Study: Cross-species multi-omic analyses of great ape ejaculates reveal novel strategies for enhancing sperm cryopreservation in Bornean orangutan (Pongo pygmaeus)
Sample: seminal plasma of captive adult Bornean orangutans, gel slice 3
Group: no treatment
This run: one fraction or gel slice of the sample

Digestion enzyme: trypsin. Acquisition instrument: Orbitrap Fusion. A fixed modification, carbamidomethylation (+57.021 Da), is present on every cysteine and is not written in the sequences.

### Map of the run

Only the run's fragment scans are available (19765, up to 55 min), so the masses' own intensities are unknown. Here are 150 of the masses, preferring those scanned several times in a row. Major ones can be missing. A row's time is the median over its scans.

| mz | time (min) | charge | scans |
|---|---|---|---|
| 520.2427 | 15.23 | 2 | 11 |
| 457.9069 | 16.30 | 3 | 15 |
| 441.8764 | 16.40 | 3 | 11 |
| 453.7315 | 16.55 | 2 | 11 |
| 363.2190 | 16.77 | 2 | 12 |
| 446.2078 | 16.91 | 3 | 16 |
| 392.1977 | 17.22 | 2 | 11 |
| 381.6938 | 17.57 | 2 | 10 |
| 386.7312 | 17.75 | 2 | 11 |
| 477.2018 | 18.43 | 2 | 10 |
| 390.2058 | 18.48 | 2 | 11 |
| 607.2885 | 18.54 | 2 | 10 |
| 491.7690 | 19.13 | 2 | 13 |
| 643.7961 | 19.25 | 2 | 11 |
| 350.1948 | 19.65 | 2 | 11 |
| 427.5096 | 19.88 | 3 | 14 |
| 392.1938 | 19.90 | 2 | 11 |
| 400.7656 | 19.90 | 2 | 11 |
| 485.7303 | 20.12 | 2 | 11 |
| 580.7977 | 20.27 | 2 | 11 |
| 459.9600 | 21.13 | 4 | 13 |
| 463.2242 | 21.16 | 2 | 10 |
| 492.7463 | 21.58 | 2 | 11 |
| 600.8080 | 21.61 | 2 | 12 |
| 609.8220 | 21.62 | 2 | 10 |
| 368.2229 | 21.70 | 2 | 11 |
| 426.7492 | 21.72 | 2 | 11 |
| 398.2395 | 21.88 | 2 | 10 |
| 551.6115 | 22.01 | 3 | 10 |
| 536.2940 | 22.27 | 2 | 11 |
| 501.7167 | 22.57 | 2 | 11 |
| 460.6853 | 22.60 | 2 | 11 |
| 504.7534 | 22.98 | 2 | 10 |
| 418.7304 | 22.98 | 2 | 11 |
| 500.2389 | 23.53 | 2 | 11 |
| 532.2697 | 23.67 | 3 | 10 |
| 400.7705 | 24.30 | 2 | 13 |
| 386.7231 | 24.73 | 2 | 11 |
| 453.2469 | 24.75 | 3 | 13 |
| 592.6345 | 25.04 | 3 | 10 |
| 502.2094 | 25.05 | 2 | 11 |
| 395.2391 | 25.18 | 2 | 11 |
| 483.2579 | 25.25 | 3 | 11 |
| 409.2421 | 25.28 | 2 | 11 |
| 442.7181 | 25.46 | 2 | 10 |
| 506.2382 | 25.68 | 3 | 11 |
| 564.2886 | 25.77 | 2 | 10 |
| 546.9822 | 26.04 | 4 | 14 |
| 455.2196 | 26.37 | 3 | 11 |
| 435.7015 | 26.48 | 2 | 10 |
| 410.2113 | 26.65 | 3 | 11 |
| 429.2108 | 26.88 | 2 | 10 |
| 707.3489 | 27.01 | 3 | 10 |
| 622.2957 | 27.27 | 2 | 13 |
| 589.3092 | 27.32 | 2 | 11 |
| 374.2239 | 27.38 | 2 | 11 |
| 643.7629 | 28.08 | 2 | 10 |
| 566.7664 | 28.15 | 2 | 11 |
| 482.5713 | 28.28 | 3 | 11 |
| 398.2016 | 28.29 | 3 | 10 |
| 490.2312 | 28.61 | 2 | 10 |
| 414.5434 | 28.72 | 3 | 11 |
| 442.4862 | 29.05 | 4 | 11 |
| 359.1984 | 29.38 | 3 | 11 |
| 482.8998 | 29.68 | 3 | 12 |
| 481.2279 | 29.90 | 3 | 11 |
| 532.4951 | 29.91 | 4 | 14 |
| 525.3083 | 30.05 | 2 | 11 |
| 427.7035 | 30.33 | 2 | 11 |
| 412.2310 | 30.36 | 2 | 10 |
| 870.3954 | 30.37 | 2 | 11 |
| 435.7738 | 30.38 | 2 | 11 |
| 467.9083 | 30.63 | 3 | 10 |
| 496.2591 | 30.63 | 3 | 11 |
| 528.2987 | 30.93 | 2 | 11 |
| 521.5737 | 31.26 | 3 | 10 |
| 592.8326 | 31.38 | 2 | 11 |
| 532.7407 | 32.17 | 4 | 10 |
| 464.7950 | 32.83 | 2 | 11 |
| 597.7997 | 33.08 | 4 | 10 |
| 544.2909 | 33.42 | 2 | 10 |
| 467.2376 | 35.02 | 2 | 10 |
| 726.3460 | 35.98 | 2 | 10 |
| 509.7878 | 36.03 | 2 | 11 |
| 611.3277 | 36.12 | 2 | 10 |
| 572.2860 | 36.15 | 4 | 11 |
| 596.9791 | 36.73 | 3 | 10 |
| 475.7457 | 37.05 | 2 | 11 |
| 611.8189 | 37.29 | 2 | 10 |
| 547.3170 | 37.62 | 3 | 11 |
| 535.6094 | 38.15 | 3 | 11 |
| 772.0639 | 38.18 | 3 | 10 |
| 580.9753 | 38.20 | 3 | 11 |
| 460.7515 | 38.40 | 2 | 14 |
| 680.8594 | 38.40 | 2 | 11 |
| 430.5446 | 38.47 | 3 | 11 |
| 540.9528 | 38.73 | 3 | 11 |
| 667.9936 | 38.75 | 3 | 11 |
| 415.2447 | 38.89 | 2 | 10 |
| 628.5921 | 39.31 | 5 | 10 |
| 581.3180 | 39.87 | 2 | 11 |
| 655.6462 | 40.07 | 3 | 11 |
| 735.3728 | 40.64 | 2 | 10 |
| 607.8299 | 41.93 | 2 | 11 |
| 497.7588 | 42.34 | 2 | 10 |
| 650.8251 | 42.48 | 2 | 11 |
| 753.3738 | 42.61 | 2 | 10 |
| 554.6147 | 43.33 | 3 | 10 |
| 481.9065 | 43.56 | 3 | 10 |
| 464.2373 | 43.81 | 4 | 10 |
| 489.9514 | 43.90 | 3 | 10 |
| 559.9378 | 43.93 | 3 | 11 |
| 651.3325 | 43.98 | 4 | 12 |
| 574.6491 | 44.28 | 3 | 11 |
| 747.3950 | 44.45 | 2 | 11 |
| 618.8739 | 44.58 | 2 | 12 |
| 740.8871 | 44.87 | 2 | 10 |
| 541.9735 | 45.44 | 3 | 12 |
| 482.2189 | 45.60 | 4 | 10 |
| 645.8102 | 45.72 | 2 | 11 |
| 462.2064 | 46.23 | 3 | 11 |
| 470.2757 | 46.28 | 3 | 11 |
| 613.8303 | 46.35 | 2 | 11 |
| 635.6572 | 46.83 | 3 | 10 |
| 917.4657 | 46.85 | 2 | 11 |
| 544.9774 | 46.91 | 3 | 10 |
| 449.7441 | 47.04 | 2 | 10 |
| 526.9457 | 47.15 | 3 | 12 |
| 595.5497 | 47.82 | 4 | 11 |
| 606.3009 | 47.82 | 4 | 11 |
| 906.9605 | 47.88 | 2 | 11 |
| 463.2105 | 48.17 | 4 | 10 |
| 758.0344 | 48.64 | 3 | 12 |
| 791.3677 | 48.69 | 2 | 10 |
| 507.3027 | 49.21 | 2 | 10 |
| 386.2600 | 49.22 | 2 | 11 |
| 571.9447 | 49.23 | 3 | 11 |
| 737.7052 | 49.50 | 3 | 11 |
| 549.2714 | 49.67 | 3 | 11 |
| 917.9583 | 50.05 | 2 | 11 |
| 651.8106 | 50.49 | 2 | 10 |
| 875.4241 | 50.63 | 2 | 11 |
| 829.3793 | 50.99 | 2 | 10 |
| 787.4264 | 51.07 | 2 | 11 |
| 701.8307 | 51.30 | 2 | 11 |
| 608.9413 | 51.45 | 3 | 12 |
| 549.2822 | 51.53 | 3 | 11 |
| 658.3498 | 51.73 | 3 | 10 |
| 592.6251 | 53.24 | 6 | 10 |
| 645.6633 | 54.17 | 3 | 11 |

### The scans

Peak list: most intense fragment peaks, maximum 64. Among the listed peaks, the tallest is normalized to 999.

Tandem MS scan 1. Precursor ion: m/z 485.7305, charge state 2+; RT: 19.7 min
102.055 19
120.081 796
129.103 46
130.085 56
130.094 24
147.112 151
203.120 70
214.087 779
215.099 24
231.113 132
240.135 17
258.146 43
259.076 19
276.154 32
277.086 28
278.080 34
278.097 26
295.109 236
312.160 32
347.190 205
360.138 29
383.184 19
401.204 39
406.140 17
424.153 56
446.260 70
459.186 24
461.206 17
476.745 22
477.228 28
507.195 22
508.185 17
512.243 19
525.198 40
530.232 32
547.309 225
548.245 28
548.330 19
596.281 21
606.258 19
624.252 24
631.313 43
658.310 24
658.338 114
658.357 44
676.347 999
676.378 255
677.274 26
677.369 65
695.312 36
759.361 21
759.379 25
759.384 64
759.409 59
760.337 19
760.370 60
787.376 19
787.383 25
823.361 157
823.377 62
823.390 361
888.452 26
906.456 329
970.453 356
ID: FM[Oxidation]ETVAEK
P(correct): 0.99
Source protein: Clusterin (CLU, A0A6D2WXD2, Pan troglodytes)
Peak identities: 102.055 -> imm E; 120.081 -> imm F; 129.103 -> y1-H2O; 130.085 -> y1-NH3; 147.112 -> y1; 231.113 -> b2-CH4SO; 258.146 -> y2-H2O; 259.076 -> internal M[Oxidation]E-H2O; 276.154 -> y2; 277.086 -> internal M[Oxidation]E; 295.109 -> b2; 347.190 -> y3; 401.204 -> internal ETVA; 406.140 -> b3-H2O; 424.153 -> b3; 446.260 -> y4; 507.195 -> b4-H2O; 525.198 -> b4; 547.309 -> y5; 606.258 -> b5-H2O; 658.338 -> y6-H2O; 676.347 -> y6; 695.312 -> b6; 759.384 -> y7-CH4SO; 823.390 -> y7; 970.453 -> precursor

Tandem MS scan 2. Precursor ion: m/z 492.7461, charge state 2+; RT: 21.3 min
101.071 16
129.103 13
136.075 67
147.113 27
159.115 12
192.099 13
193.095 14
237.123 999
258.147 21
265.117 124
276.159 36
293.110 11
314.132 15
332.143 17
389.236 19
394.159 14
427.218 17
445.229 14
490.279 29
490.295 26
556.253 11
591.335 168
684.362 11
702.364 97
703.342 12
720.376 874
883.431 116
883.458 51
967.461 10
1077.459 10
ID: TYETTLEK
P(correct): 0.99
Source protein: Albumin (ALB, P02768, Homo sapiens), a common contaminant
Peak identities: 129.103 -> y1-H2O; 136.075 -> imm Y; 147.113 -> y1; 237.123 -> a2; 258.147 -> y2-H2O; 265.117 -> b2; 276.159 -> y2; 293.110 -> internal YE; 314.132 -> internal ETT-H2O; 332.143 -> internal ETT; 389.236 -> y3; 394.159 -> b3; 445.229 -> internal ETTL; 591.335 -> y5; 702.364 -> y6-H2O; 703.342 -> y6-NH3; 720.376 -> y6; 883.431 -> y7

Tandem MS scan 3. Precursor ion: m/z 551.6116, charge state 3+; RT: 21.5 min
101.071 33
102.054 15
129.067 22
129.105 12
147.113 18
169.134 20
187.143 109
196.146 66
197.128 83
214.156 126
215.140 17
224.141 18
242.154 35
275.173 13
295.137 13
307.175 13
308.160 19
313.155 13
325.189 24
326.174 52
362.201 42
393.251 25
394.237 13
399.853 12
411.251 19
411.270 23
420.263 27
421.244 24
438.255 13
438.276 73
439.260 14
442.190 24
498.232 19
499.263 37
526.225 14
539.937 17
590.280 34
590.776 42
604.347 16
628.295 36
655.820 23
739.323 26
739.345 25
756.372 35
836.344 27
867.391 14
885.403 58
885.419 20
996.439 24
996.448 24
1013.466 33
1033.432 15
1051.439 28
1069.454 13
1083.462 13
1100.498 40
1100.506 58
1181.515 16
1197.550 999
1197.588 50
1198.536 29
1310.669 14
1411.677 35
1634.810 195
ID: QITIPSQEQEHSQK
P(correct): 0.99
Source protein: Semenogelin I isoform a preproprotein (SEMG1, A4K2P2, Pan troglodytes)
Peak identities: 101.071 -> a1; 102.054 -> imm E; 147.113 -> y1; 187.143 -> internal IT-CO; 197.128 -> internal IT-H2O; 214.156 -> a2; 215.140 -> internal IT; 224.141 -> b2-H2O; 242.154 -> b2; 275.173 -> y2; 325.189 -> b3-H2O; 326.174 -> b3-NH3; 362.201 -> y3; 438.276 -> b4-H2O; 439.260 -> b4-NH3; 442.190 -> internal PSQE; 498.232 -> y8-H2O 2+; 499.263 -> y4; 590.280 -> y10-H2O 2+; 590.776 -> y10-NH3 2+; 628.295 -> y5; 655.820 -> y11 2+; 739.345 -> y6-NH3; 756.372 -> y6; 867.391 -> y7-H2O; 885.403 -> y7; 996.439 -> y8-NH3; 1013.466 -> y8; 1083.462 -> y9-NH3; 1100.498 -> y9; 1197.550 -> y10; 1411.677 -> y12

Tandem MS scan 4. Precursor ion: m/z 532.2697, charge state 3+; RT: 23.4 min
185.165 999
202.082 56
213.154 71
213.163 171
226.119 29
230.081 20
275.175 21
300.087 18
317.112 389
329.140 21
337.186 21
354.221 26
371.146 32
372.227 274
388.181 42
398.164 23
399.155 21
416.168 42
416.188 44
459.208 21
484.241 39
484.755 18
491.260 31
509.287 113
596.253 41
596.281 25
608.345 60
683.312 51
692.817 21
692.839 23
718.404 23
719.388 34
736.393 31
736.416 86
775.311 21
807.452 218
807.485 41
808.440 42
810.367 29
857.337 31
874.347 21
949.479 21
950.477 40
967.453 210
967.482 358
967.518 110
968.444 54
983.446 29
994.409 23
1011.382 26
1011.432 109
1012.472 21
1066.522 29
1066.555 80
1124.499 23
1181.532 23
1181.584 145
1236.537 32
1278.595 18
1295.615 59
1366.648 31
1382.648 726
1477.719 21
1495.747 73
ID: VISNDVCAQVHPQK
P(correct): 0.99
Source protein: Kallikrein-related peptidase 3 (KLK3, M1KC43, Pongo pygmaeus)
Peak identities: 185.165 -> a2; 202.082 -> internal SN; 213.163 -> b2; 226.119 -> internal PQ; 275.175 -> y2; 317.112 -> internal SND; 372.227 -> y3; 459.208 -> internal VCAQ; 484.241 -> y8 2+; 509.287 -> y4; 683.312 -> y12-NH3 2+; 719.388 -> y6-NH3; 736.416 -> y6; 807.452 -> y7; 967.482 -> y8; 1066.555 -> y9; 1181.584 -> y10; 1278.595 -> y11-NH3; 1295.615 -> y11; 1382.648 -> y12; 1477.719 -> y13-H2O; 1495.747 -> y13

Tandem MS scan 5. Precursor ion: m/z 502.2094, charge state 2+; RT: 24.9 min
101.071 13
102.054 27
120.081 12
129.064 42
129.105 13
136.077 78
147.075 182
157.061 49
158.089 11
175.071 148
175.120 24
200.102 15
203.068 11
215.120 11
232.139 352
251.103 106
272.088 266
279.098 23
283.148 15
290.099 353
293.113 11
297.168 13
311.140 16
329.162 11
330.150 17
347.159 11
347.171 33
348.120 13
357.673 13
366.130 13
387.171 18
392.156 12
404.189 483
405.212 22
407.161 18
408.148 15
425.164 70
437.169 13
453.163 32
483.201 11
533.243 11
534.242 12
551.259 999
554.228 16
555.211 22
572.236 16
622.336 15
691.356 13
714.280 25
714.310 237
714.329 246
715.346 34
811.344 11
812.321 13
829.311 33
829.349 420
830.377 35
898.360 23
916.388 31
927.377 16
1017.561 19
ID: SSDYFGN[Deamidated]GR
P(correct): 0.99
Source protein: a variant or close relative of Alpha-amylase (AMY2A, H2PZI5, Pan troglodytes)
Peak identities: 120.081 -> imm F; 136.077 -> imm Y; 147.075 -> a2; 157.061 -> b2-H2O; 158.089 -> y1-NH3; 175.071 -> b2; 175.120 -> y1; 203.068 -> internal SD; 232.139 -> y2; 251.103 -> internal DY-CO; 272.088 -> b3-H2O; 279.098 -> internal DY; 290.099 -> b3; 311.140 -> internal YF; 347.171 -> y3; 348.120 -> internal SDY-H2O; 366.130 -> internal SDY; 404.189 -> y4; 453.163 -> b4; 551.259 -> y5; 714.329 -> y6; 811.344 -> y7-H2O; 812.321 -> y7-NH3; 829.311 -> b8; 829.349 -> y7; 898.360 -> y8-H2O; 916.388 -> y8

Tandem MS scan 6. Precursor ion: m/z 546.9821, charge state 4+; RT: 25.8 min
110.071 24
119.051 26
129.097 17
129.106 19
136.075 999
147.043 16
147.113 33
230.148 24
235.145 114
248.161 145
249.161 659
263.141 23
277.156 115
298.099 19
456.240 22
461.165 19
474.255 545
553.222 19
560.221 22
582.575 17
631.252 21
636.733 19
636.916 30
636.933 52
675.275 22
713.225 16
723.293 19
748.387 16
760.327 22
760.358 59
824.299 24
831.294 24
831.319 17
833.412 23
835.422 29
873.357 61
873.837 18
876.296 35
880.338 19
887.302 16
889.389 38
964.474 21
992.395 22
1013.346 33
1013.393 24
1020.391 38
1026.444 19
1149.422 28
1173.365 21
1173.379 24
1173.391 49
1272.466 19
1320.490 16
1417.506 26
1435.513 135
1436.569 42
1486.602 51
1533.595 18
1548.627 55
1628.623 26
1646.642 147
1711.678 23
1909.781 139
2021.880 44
ID: YLYVCHYCHEGNDPETK
P(correct): 0.99
Source protein: CRISP1 isoform 2 (CRISP1, A0A6D2X370, Pan troglodytes)
Peak identities: 110.071 -> imm H; 136.075 -> imm Y; 147.113 -> y1; 230.148 -> y2-H2O; 235.145 -> internal YV-CO; 248.161 -> y2; 249.161 -> a2; 263.141 -> internal YV; 277.156 -> b2; 298.099 -> internal CH; 456.240 -> y4-H2O; 461.165 -> internal CHY; 474.255 -> y4; 582.575 -> y14 3+; 636.933 -> y15 3+; 675.275 -> y11 2+; 760.358 -> y7; 873.357 -> y14 2+; 889.389 -> y8; 1026.444 -> y9; 1486.602 -> y12; 1628.623 -> y13-H2O; 1646.642 -> y13; 1711.678 -> b13; 2021.880 -> y16

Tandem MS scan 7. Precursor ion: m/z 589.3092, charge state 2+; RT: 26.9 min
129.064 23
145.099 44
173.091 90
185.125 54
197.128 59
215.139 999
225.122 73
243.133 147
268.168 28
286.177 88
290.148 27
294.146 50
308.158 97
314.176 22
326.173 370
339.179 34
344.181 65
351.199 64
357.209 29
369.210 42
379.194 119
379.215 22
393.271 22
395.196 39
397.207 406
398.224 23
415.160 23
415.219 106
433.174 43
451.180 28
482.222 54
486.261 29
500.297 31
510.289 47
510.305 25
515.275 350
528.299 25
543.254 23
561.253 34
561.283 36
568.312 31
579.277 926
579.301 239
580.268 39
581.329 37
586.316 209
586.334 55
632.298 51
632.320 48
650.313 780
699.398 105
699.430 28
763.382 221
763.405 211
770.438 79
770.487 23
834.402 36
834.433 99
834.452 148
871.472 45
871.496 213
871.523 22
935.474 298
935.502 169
ID: EITALAPSTM[Oxidation]K
P(correct): 0.99
Source protein: Actin, cytoplasmic 1 (ACTB, Q5R1X3, Pan troglodytes)
Peak identities: 173.091 -> internal TA; 185.125 -> internal AL; 215.139 -> a2; 225.122 -> b2-H2O; 243.133 -> b2; 286.177 -> internal ITA; 290.148 -> y5 2+; 294.146 -> y2; 326.173 -> b3-H2O; 344.181 -> b3; 357.209 -> internal TALA; 369.210 -> internal LAPS; 395.196 -> y3; 397.207 -> b4-H2O; 415.219 -> b4; 433.174 -> internal PSTM[Oxidation]; 482.222 -> y4; 510.289 -> b5-H2O; 515.275 -> y5-CH4SO; 528.299 -> b5; 579.277 -> y5; 581.329 -> b6-H2O; 586.316 -> y6-CH4SO; 632.298 -> y6-H2O; 650.313 -> y6; 699.398 -> y7-CH4SO; 763.405 -> y7; 770.438 -> y8-CH4SO; 834.433 -> y8; 935.474 -> y9

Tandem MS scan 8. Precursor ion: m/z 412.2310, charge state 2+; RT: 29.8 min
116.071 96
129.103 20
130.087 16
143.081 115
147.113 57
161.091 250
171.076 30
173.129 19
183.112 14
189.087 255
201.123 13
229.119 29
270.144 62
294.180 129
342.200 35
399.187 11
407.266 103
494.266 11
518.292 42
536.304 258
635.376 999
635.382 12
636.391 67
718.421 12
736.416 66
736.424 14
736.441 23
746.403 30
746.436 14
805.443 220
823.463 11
ID: STVEIFK
P(correct): 0.85
Other candidates: STVELFK, probability 0.15
The I/L forms fit the peaks equally well.
Source protein: Paraoxonase (PON3, A0A2I3SMF6, Pan troglodytes)
Peak identities, taking the likeliest candidate: 129.103 -> y1-H2O; 130.087 -> y1-NH3; 147.113 -> y1; 161.091 -> a2; 171.076 -> b2-H2O; 173.129 -> internal TV-CO; 183.112 -> internal TV-H2O; 189.087 -> b2; 201.123 -> internal TV; 229.119 -> internal VE; 270.144 -> b3-H2O; 294.180 -> y2; 342.200 -> internal VEI; 399.187 -> b4-H2O; 407.266 -> y3; 518.292 -> y4-H2O; 536.304 -> y4; 635.376 -> y5; 736.424 -> y6

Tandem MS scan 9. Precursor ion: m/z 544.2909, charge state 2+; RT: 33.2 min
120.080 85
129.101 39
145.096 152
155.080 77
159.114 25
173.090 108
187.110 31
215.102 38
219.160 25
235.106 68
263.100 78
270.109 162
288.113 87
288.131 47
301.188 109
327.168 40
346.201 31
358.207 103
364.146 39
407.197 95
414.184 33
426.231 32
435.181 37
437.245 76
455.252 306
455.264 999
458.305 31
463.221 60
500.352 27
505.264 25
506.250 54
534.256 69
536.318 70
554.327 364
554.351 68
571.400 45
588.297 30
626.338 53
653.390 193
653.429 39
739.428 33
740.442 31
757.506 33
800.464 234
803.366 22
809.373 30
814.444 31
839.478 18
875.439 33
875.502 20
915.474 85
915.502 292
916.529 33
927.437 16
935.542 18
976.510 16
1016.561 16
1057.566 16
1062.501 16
ID: ATDFVVPGPGK
P(correct): 0.99
Source protein: Isocitrate dehydrogenase [NADP] (IDH1, A0A2I3T474, Pan troglodytes)
Peak identities: 120.080 -> imm F; 129.101 -> y1-H2O; 145.096 -> a2; 155.080 -> b2-H2O; 173.090 -> b2; 187.110 -> y2-NH3; 235.106 -> internal DF-CO; 263.100 -> internal DF; 270.109 -> b3-H2O; 288.113 -> b3; 301.188 -> y3; 358.207 -> y4; 435.181 -> b4; 455.264 -> y5; 463.221 -> internal TDFV; 534.256 -> b5; 554.327 -> y6; 653.390 -> y7; 800.464 -> y8; 915.502 -> y9; 1016.561 -> y10

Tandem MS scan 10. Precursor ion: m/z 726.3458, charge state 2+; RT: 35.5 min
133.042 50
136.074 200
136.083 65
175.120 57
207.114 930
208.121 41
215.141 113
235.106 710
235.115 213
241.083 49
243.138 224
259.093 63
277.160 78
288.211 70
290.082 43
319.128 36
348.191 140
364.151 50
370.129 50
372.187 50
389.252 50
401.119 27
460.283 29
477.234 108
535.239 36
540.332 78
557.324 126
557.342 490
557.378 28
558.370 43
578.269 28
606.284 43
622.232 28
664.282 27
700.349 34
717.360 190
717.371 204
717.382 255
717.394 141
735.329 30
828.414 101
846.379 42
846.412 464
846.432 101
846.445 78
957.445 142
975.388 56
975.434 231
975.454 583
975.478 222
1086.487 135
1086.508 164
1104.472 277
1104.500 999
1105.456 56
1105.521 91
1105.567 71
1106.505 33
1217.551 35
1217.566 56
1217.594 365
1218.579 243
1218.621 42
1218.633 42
ID: AYLEEECPATLR
P(correct): 0.99
Source protein: Zinc-alpha-2-glycoprotein (AZGP1, H2QV12, Pan troglodytes)
Peak identities: 133.042 -> imm C(cam); 136.074 -> imm Y; 175.120 -> y1; 207.114 -> a2; 215.141 -> internal TL; 235.106 -> b2; 241.083 -> internal EE-H2O; 259.093 -> internal EE; 290.082 -> internal EC; 348.191 -> b3; 389.252 -> y3; 460.283 -> y4; 477.234 -> b4; 535.239 -> internal YLEE; 557.342 -> y5; 606.284 -> b5; 700.349 -> y6-NH3; 717.371 -> y6; 735.329 -> b6; 828.414 -> y7-H2O; 846.412 -> y7; 957.445 -> y8-H2O; 975.454 -> y8; 1086.487 -> y9-H2O; 1104.500 -> y9; 1217.594 -> y10

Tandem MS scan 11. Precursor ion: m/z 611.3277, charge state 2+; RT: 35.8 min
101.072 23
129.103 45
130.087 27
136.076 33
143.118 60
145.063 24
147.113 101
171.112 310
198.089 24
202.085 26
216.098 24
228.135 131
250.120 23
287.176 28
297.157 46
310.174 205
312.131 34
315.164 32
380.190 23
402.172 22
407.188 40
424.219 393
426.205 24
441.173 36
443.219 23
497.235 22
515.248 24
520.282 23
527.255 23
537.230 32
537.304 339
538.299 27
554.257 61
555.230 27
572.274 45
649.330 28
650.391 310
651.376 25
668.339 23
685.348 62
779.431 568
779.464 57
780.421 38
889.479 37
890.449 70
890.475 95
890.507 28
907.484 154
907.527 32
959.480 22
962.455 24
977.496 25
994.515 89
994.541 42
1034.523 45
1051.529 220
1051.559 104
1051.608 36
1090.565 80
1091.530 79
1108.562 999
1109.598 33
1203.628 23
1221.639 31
ID: LGGSQELLNYK
P(correct): 0.99
Source protein: Semenogelin-2 (SEMG2, P0C7A5, Pongo pygmaeus)
Peak identities: 101.072 -> imm Q; 129.103 -> y1-H2O; 130.087 -> y1-NH3; 136.076 -> imm Y; 143.118 -> a2; 147.113 -> y1; 171.112 -> b2; 198.089 -> internal SQ-H2O; 216.098 -> internal SQ; 228.135 -> b3; 297.157 -> b4-H2O; 310.174 -> y2; 315.164 -> b4; 407.188 -> y3-NH3; 424.219 -> y3; 426.205 -> b5-NH3; 443.219 -> b5; 520.282 -> y4-NH3; 537.304 -> y4; 554.257 -> b6-H2O; 555.230 -> b6-NH3; 572.274 -> b6; 650.391 -> y5; 685.348 -> b7; 779.431 -> y6; 780.421 -> b8-H2O; 889.479 -> y7-H2O; 890.449 -> y7-NH3; 907.484 -> y7; 977.496 -> y8-NH3; 994.515 -> y8; 1034.523 -> y9-NH3; 1051.529 -> y9; 1090.565 -> y10-H2O; 1091.530 -> y10-NH3; 1108.562 -> y10; 1221.639 -> precursor

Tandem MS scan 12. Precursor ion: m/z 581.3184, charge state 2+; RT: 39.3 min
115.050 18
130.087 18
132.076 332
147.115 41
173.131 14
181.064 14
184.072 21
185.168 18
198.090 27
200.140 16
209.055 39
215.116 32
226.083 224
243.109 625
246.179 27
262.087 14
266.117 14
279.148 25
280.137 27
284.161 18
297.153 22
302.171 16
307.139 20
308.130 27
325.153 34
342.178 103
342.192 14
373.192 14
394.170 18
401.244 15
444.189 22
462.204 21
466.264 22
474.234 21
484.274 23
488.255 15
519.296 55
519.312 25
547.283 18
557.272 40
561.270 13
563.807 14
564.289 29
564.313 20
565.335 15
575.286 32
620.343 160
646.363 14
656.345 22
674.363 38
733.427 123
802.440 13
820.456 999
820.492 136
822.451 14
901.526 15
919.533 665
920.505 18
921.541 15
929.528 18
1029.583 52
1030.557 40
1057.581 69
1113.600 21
ID: NQVSLTCLVK
P(correct): 0.99
Source protein: IGHG1 isoform 1 (CK820_G0052060, A0A2J8IYE7, Pan troglodytes)
Peak identities: 130.087 -> y1-NH3; 147.115 -> y1; 215.116 -> a2; 226.083 -> b2-NH3; 243.109 -> b2; 246.179 -> y2; 262.087 -> internal TC; 284.161 -> internal SLT-H2O; 302.171 -> internal SLT; 325.153 -> b3-NH3; 342.178 -> b3; 373.192 -> internal CLV; 462.204 -> internal SLTC; 488.255 -> internal LTCL; 519.296 -> y4; 620.343 -> y5; 733.427 -> y6; 820.456 -> y7; 901.526 -> y8-H2O; 919.533 -> y8; 1029.583 -> y9-H2O; 1030.557 -> y9-NH3

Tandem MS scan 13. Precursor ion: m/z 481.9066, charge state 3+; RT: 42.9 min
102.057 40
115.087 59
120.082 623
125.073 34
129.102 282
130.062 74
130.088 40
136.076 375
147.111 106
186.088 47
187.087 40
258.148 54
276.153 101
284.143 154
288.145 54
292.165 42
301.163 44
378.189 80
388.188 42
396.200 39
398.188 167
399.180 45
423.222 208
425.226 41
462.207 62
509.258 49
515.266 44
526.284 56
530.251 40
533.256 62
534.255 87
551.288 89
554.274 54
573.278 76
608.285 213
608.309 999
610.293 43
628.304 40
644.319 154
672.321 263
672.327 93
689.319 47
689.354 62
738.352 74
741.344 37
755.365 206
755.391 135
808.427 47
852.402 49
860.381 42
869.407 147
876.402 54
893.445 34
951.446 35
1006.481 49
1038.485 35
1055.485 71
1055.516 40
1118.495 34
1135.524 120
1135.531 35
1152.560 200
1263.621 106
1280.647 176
ID: YKPWNFGQFEK
P(correct): 0.99
Source protein: Protein-glutamine gamma-glutamyltransferase 4 (TGM4, Q3I1X4, Pongo pygmaeus)
Peak identities: 120.082 -> imm F; 129.102 -> y1-H2O; 130.088 -> y1-NH3; 136.076 -> imm Y; 147.111 -> y1; 186.088 -> internal GQ; 258.148 -> y2-H2O; 276.153 -> y2; 292.165 -> b2; 378.189 -> y6 2+; 423.222 -> y3; 534.255 -> y4-NH3; 551.288 -> y4; 608.309 -> y5; 672.321 -> b5-NH3; 689.354 -> b5; 738.352 -> y6-NH3; 755.365 -> y6; 852.402 -> y7-NH3; 869.407 -> y7; 876.402 -> b7-NH3; 893.445 -> b7; 1038.485 -> y8-NH3; 1055.485 -> y8; 1135.524 -> y9-NH3; 1152.560 -> y9; 1263.621 -> y10-NH3; 1280.647 -> y10

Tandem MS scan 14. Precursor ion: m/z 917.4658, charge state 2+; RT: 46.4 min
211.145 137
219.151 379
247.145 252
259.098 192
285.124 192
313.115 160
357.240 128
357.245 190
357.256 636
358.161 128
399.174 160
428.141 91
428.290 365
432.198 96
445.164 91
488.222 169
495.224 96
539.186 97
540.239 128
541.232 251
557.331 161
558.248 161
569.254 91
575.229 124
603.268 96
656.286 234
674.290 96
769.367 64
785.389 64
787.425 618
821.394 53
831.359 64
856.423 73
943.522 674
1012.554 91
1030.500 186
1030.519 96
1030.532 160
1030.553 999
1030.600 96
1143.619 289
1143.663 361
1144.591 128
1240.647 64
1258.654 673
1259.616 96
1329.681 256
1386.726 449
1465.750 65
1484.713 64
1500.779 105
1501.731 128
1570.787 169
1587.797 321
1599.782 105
ID: VFSNGADLSGVTEEAPLK
P(correct): 0.99
Source protein: SERPINA1 isoform 1 (SERPINA1, A0A6D2WWZ7, Pan troglodytes)
Peak identities: 211.145 -> internal PL; 219.151 -> a2; 247.145 -> b2; 357.245 -> y3; 428.290 -> y4; 488.222 -> b5-NH3; 557.331 -> y5; 674.290 -> b7-NH3; 785.389 -> y16-H2O 2+; 787.425 -> y7; 943.522 -> y9; 1030.500 -> b11-NH3; 1030.532 -> y10; 1143.619 -> y11; 1240.647 -> y12-H2O; 1258.654 -> y12; 1329.681 -> y13; 1386.726 -> y14; 1500.779 -> y15; 1570.787 -> y16-NH3; 1587.797 -> y16

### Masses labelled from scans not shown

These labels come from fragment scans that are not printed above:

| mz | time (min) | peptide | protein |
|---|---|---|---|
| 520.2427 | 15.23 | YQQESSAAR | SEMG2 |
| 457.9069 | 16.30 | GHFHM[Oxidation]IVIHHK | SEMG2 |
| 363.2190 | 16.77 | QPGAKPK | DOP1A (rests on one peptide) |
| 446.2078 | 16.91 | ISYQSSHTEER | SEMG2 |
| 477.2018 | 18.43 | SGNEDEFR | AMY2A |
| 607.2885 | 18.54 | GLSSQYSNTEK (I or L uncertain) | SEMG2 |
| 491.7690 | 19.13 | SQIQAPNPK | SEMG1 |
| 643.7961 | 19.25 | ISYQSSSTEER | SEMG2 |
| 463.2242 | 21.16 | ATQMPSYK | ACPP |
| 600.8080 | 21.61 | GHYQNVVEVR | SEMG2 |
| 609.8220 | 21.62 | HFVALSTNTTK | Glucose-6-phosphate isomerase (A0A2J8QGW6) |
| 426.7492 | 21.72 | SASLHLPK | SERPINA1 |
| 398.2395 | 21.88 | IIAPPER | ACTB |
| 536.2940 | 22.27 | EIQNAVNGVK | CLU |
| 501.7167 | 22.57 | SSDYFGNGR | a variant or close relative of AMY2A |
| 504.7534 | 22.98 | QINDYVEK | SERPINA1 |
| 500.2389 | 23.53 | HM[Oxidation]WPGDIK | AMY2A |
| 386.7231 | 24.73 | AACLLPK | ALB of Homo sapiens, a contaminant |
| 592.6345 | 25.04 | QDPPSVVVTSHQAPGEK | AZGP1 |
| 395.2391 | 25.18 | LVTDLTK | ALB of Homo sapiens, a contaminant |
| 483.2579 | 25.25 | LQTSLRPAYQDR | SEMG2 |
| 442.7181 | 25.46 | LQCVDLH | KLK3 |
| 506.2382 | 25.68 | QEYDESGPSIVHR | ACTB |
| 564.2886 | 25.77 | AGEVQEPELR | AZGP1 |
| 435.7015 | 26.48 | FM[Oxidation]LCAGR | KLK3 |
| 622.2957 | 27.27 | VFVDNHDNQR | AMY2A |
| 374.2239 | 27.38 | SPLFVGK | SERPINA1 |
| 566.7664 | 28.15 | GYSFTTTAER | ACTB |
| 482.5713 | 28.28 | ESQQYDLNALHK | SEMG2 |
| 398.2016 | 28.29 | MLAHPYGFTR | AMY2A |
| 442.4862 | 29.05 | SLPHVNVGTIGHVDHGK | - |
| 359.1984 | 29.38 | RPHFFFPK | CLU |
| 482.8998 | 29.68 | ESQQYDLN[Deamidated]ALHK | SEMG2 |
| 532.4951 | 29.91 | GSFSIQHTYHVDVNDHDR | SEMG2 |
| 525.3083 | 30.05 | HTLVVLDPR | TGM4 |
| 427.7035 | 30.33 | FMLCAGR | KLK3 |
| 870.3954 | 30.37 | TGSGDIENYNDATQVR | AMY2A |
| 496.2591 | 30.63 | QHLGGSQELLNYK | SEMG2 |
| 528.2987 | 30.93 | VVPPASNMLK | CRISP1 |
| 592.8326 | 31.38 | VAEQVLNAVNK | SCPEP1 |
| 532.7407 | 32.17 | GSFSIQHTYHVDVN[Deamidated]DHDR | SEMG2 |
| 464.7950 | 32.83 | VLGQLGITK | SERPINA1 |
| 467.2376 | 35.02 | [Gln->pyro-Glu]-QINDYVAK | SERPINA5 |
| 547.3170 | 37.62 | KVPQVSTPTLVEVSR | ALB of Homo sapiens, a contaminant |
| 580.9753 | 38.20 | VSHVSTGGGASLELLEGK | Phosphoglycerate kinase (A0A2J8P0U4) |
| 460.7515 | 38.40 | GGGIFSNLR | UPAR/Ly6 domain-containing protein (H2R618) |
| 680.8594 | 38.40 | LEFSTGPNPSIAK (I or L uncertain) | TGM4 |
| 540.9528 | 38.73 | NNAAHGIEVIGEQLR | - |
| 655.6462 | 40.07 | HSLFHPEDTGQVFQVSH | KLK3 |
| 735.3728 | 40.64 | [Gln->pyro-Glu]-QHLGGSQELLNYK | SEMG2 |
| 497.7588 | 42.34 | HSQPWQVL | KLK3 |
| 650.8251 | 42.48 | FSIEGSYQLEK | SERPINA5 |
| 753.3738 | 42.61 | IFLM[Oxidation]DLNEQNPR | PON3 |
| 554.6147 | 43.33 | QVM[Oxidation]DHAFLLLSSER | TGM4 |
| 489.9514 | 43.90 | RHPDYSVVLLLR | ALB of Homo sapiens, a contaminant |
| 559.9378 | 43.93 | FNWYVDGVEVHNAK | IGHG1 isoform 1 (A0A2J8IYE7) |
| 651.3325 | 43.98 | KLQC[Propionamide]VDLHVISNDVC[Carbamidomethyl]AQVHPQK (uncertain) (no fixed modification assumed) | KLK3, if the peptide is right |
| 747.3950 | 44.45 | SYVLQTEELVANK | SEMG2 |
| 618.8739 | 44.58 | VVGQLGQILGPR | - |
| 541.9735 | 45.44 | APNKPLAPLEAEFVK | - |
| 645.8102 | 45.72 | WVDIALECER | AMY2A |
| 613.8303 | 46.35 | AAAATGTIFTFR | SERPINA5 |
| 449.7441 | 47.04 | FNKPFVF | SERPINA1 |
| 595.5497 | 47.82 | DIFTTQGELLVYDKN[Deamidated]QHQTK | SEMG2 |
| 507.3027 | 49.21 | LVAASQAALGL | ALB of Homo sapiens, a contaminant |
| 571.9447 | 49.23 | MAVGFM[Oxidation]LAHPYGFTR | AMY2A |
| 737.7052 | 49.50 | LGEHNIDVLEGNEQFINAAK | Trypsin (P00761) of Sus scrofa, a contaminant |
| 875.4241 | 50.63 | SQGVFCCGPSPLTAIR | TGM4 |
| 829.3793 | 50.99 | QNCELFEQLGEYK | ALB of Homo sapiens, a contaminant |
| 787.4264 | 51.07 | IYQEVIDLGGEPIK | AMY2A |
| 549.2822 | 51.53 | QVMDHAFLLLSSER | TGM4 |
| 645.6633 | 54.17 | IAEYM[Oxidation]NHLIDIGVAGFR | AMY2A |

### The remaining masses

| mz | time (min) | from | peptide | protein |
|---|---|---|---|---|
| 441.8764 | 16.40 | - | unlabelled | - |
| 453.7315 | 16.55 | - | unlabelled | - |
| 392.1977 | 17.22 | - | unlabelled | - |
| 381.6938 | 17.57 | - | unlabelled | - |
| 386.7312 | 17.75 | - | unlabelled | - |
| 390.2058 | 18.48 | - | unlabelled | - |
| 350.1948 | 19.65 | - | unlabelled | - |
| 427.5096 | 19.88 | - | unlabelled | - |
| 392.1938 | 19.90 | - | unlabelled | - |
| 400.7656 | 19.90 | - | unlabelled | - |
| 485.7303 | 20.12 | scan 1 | FM[Oxidation]ETVAEK | CLU |
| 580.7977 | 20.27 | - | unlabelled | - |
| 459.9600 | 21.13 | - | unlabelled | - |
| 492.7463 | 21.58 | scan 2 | TYETTLEK | ALB of Homo sapiens, a contaminant |
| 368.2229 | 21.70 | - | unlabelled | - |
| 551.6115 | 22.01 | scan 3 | QITIPSQEQEHSQK | SEMG1 |
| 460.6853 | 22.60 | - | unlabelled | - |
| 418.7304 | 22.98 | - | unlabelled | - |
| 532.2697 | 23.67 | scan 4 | VISNDVCAQVHPQK | KLK3 |
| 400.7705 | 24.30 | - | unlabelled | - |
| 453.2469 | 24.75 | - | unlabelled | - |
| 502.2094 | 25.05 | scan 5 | SSDYFGN[Deamidated]GR | a variant or close relative of AMY2A |
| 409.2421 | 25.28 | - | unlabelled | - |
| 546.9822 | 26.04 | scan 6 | YLYVCHYCHEGNDPETK | CRISP1 |
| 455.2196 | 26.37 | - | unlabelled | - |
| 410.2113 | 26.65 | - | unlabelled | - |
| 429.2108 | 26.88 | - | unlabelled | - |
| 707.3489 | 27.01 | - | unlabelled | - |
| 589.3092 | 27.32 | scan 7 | EITALAPSTM[Oxidation]K | ACTB |
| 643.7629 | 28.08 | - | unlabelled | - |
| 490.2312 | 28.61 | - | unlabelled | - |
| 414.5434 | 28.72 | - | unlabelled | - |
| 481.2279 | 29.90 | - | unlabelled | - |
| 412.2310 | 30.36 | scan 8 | STVEIFK | PON3 |
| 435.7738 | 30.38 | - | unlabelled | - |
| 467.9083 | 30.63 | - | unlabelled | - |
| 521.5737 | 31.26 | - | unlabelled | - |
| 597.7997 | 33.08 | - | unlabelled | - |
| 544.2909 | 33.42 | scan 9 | ATDFVVPGPGK | IDH1 |
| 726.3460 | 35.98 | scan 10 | AYLEEECPATLR | AZGP1 |
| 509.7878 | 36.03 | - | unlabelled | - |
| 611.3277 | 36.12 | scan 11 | LGGSQELLNYK | SEMG2 |
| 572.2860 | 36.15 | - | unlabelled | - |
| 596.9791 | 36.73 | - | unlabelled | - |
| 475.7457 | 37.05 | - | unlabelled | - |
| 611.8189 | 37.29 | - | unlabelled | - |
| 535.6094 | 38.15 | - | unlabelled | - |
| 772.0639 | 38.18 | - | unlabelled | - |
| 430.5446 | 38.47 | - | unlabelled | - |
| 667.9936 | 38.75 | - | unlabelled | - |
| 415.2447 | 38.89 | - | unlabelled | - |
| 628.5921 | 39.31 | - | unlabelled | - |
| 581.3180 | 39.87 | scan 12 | NQVSLTCLVK | IGHG1 isoform 1 (A0A2J8IYE7) |
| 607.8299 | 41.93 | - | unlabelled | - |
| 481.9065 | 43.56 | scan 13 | YKPWNFGQFEK | TGM4 |
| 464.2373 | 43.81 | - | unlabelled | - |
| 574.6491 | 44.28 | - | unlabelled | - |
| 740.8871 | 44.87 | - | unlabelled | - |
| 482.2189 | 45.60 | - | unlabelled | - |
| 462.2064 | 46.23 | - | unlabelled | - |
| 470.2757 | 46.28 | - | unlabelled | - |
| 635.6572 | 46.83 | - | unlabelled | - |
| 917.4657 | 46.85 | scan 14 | VFSNGADLSGVTEEAPLK | SERPINA1 |
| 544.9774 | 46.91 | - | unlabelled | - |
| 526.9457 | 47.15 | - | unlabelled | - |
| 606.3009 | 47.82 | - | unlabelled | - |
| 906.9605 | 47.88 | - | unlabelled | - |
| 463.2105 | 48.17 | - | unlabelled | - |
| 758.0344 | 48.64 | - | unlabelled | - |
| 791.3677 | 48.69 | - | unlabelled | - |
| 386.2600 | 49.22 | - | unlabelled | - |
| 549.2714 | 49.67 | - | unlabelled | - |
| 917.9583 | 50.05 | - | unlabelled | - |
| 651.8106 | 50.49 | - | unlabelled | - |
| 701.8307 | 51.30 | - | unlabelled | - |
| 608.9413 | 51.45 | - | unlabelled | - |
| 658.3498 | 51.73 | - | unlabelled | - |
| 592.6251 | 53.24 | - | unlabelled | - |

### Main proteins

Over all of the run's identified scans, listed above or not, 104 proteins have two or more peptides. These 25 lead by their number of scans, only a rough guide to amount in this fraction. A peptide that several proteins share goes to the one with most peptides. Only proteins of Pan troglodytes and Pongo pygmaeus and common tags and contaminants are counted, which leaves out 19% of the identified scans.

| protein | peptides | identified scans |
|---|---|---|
| Semenogelin-2 (SEMG2, P0C7A5, Pongo pygmaeus) | 57 | 620 |
| Kallikrein-related peptidase 3 (KLK3, M1KC43, Pongo pygmaeus) | 36 | 513 |
| Alpha-amylase (AMY2A, H2PZI5, Pan troglodytes) | 35 | 321 |
| Protein-glutamine gamma-glutamyltransferase 4 (TGM4, Q3I1X4, Pongo pygmaeus) | 36 | 307 |
| Albumin (ALB, P02768, Homo sapiens), a common contaminant | 34 | 247 |
| SERPINA1 isoform 1 (SERPINA1, A0A6D2WWZ7, Pan troglodytes) | 23 | 210 |
| Actin, cytoplasmic 1 (ACTB, Q5R1X3, Pan troglodytes) | 13 | 149 |
| SERPINA5 isoform 1 (SERPINA5, A0A6D2Y2U2, Pan troglodytes) | 13 | 135 |
| acid phosphatase (ACPP, Q3I1Z6, Pongo pygmaeus) | 12 | 134 |
| Clusterin (CLU, A0A6D2WXD2, Pan troglodytes) | 13 | 118 |
| Zinc-alpha-2-glycoprotein (AZGP1, H2QV12, Pan troglodytes) | 15 | 93 |
| IGHG1 isoform 1 (CK820_G0052060, A0A2J8IYE7, Pan troglodytes) | 8 | 76 |
| Semenogelin I isoform a preproprotein (SEMG1, A4K2P2, Pan troglodytes) | 11 | 68 |
| Trypsin (P00761, Sus scrofa), a common contaminant | 6 | 65 |
| Paraoxonase (PON3, A0A2I3SMF6, Pan troglodytes) | 6 | 53 |
| Cysteine-rich secretory protein 1 (CRISP1, A0A075IM87, Pongo pygmaeus) | 8 | 48 |
| Keratin, type I cuticular Ha3-I (KRT33A, A5A6P3, Pan troglodytes) | 15 | 45 |
| Vitamin D-binding protein (GC, A0A2I3SRU5, Pan troglodytes) | 13 | 45 |
| LCP1 isoform 1 (LCP1, A0A6D2WV74, Pan troglodytes) | 13 | 42 |
| Lipoprotein lipase (LPL, A0A6D2WUG4, Pan troglodytes) | 10 | 38 |
| Keratin, type II cytoskeletal 1 (KRT1, A5A6M6, Pan troglodytes) | 12 | 30 |
| UPAR/Ly6 domain-containing protein (LOC742388, H2R618, Pan troglodytes) | 6 | 29 |
| Phosphoglycerate kinase (CK820_G0007374, A0A2J8P0U4, Pan troglodytes) | 9 | 28 |
| Fructose-bisphosphate aldolase A (ALDOA, A5A6I5, Pan troglodytes) | 7 | 25 |
| Keratin, type I cytoskeletal 10 (KRT10, P13645, Homo sapiens), a common contaminant | 10 | 24 |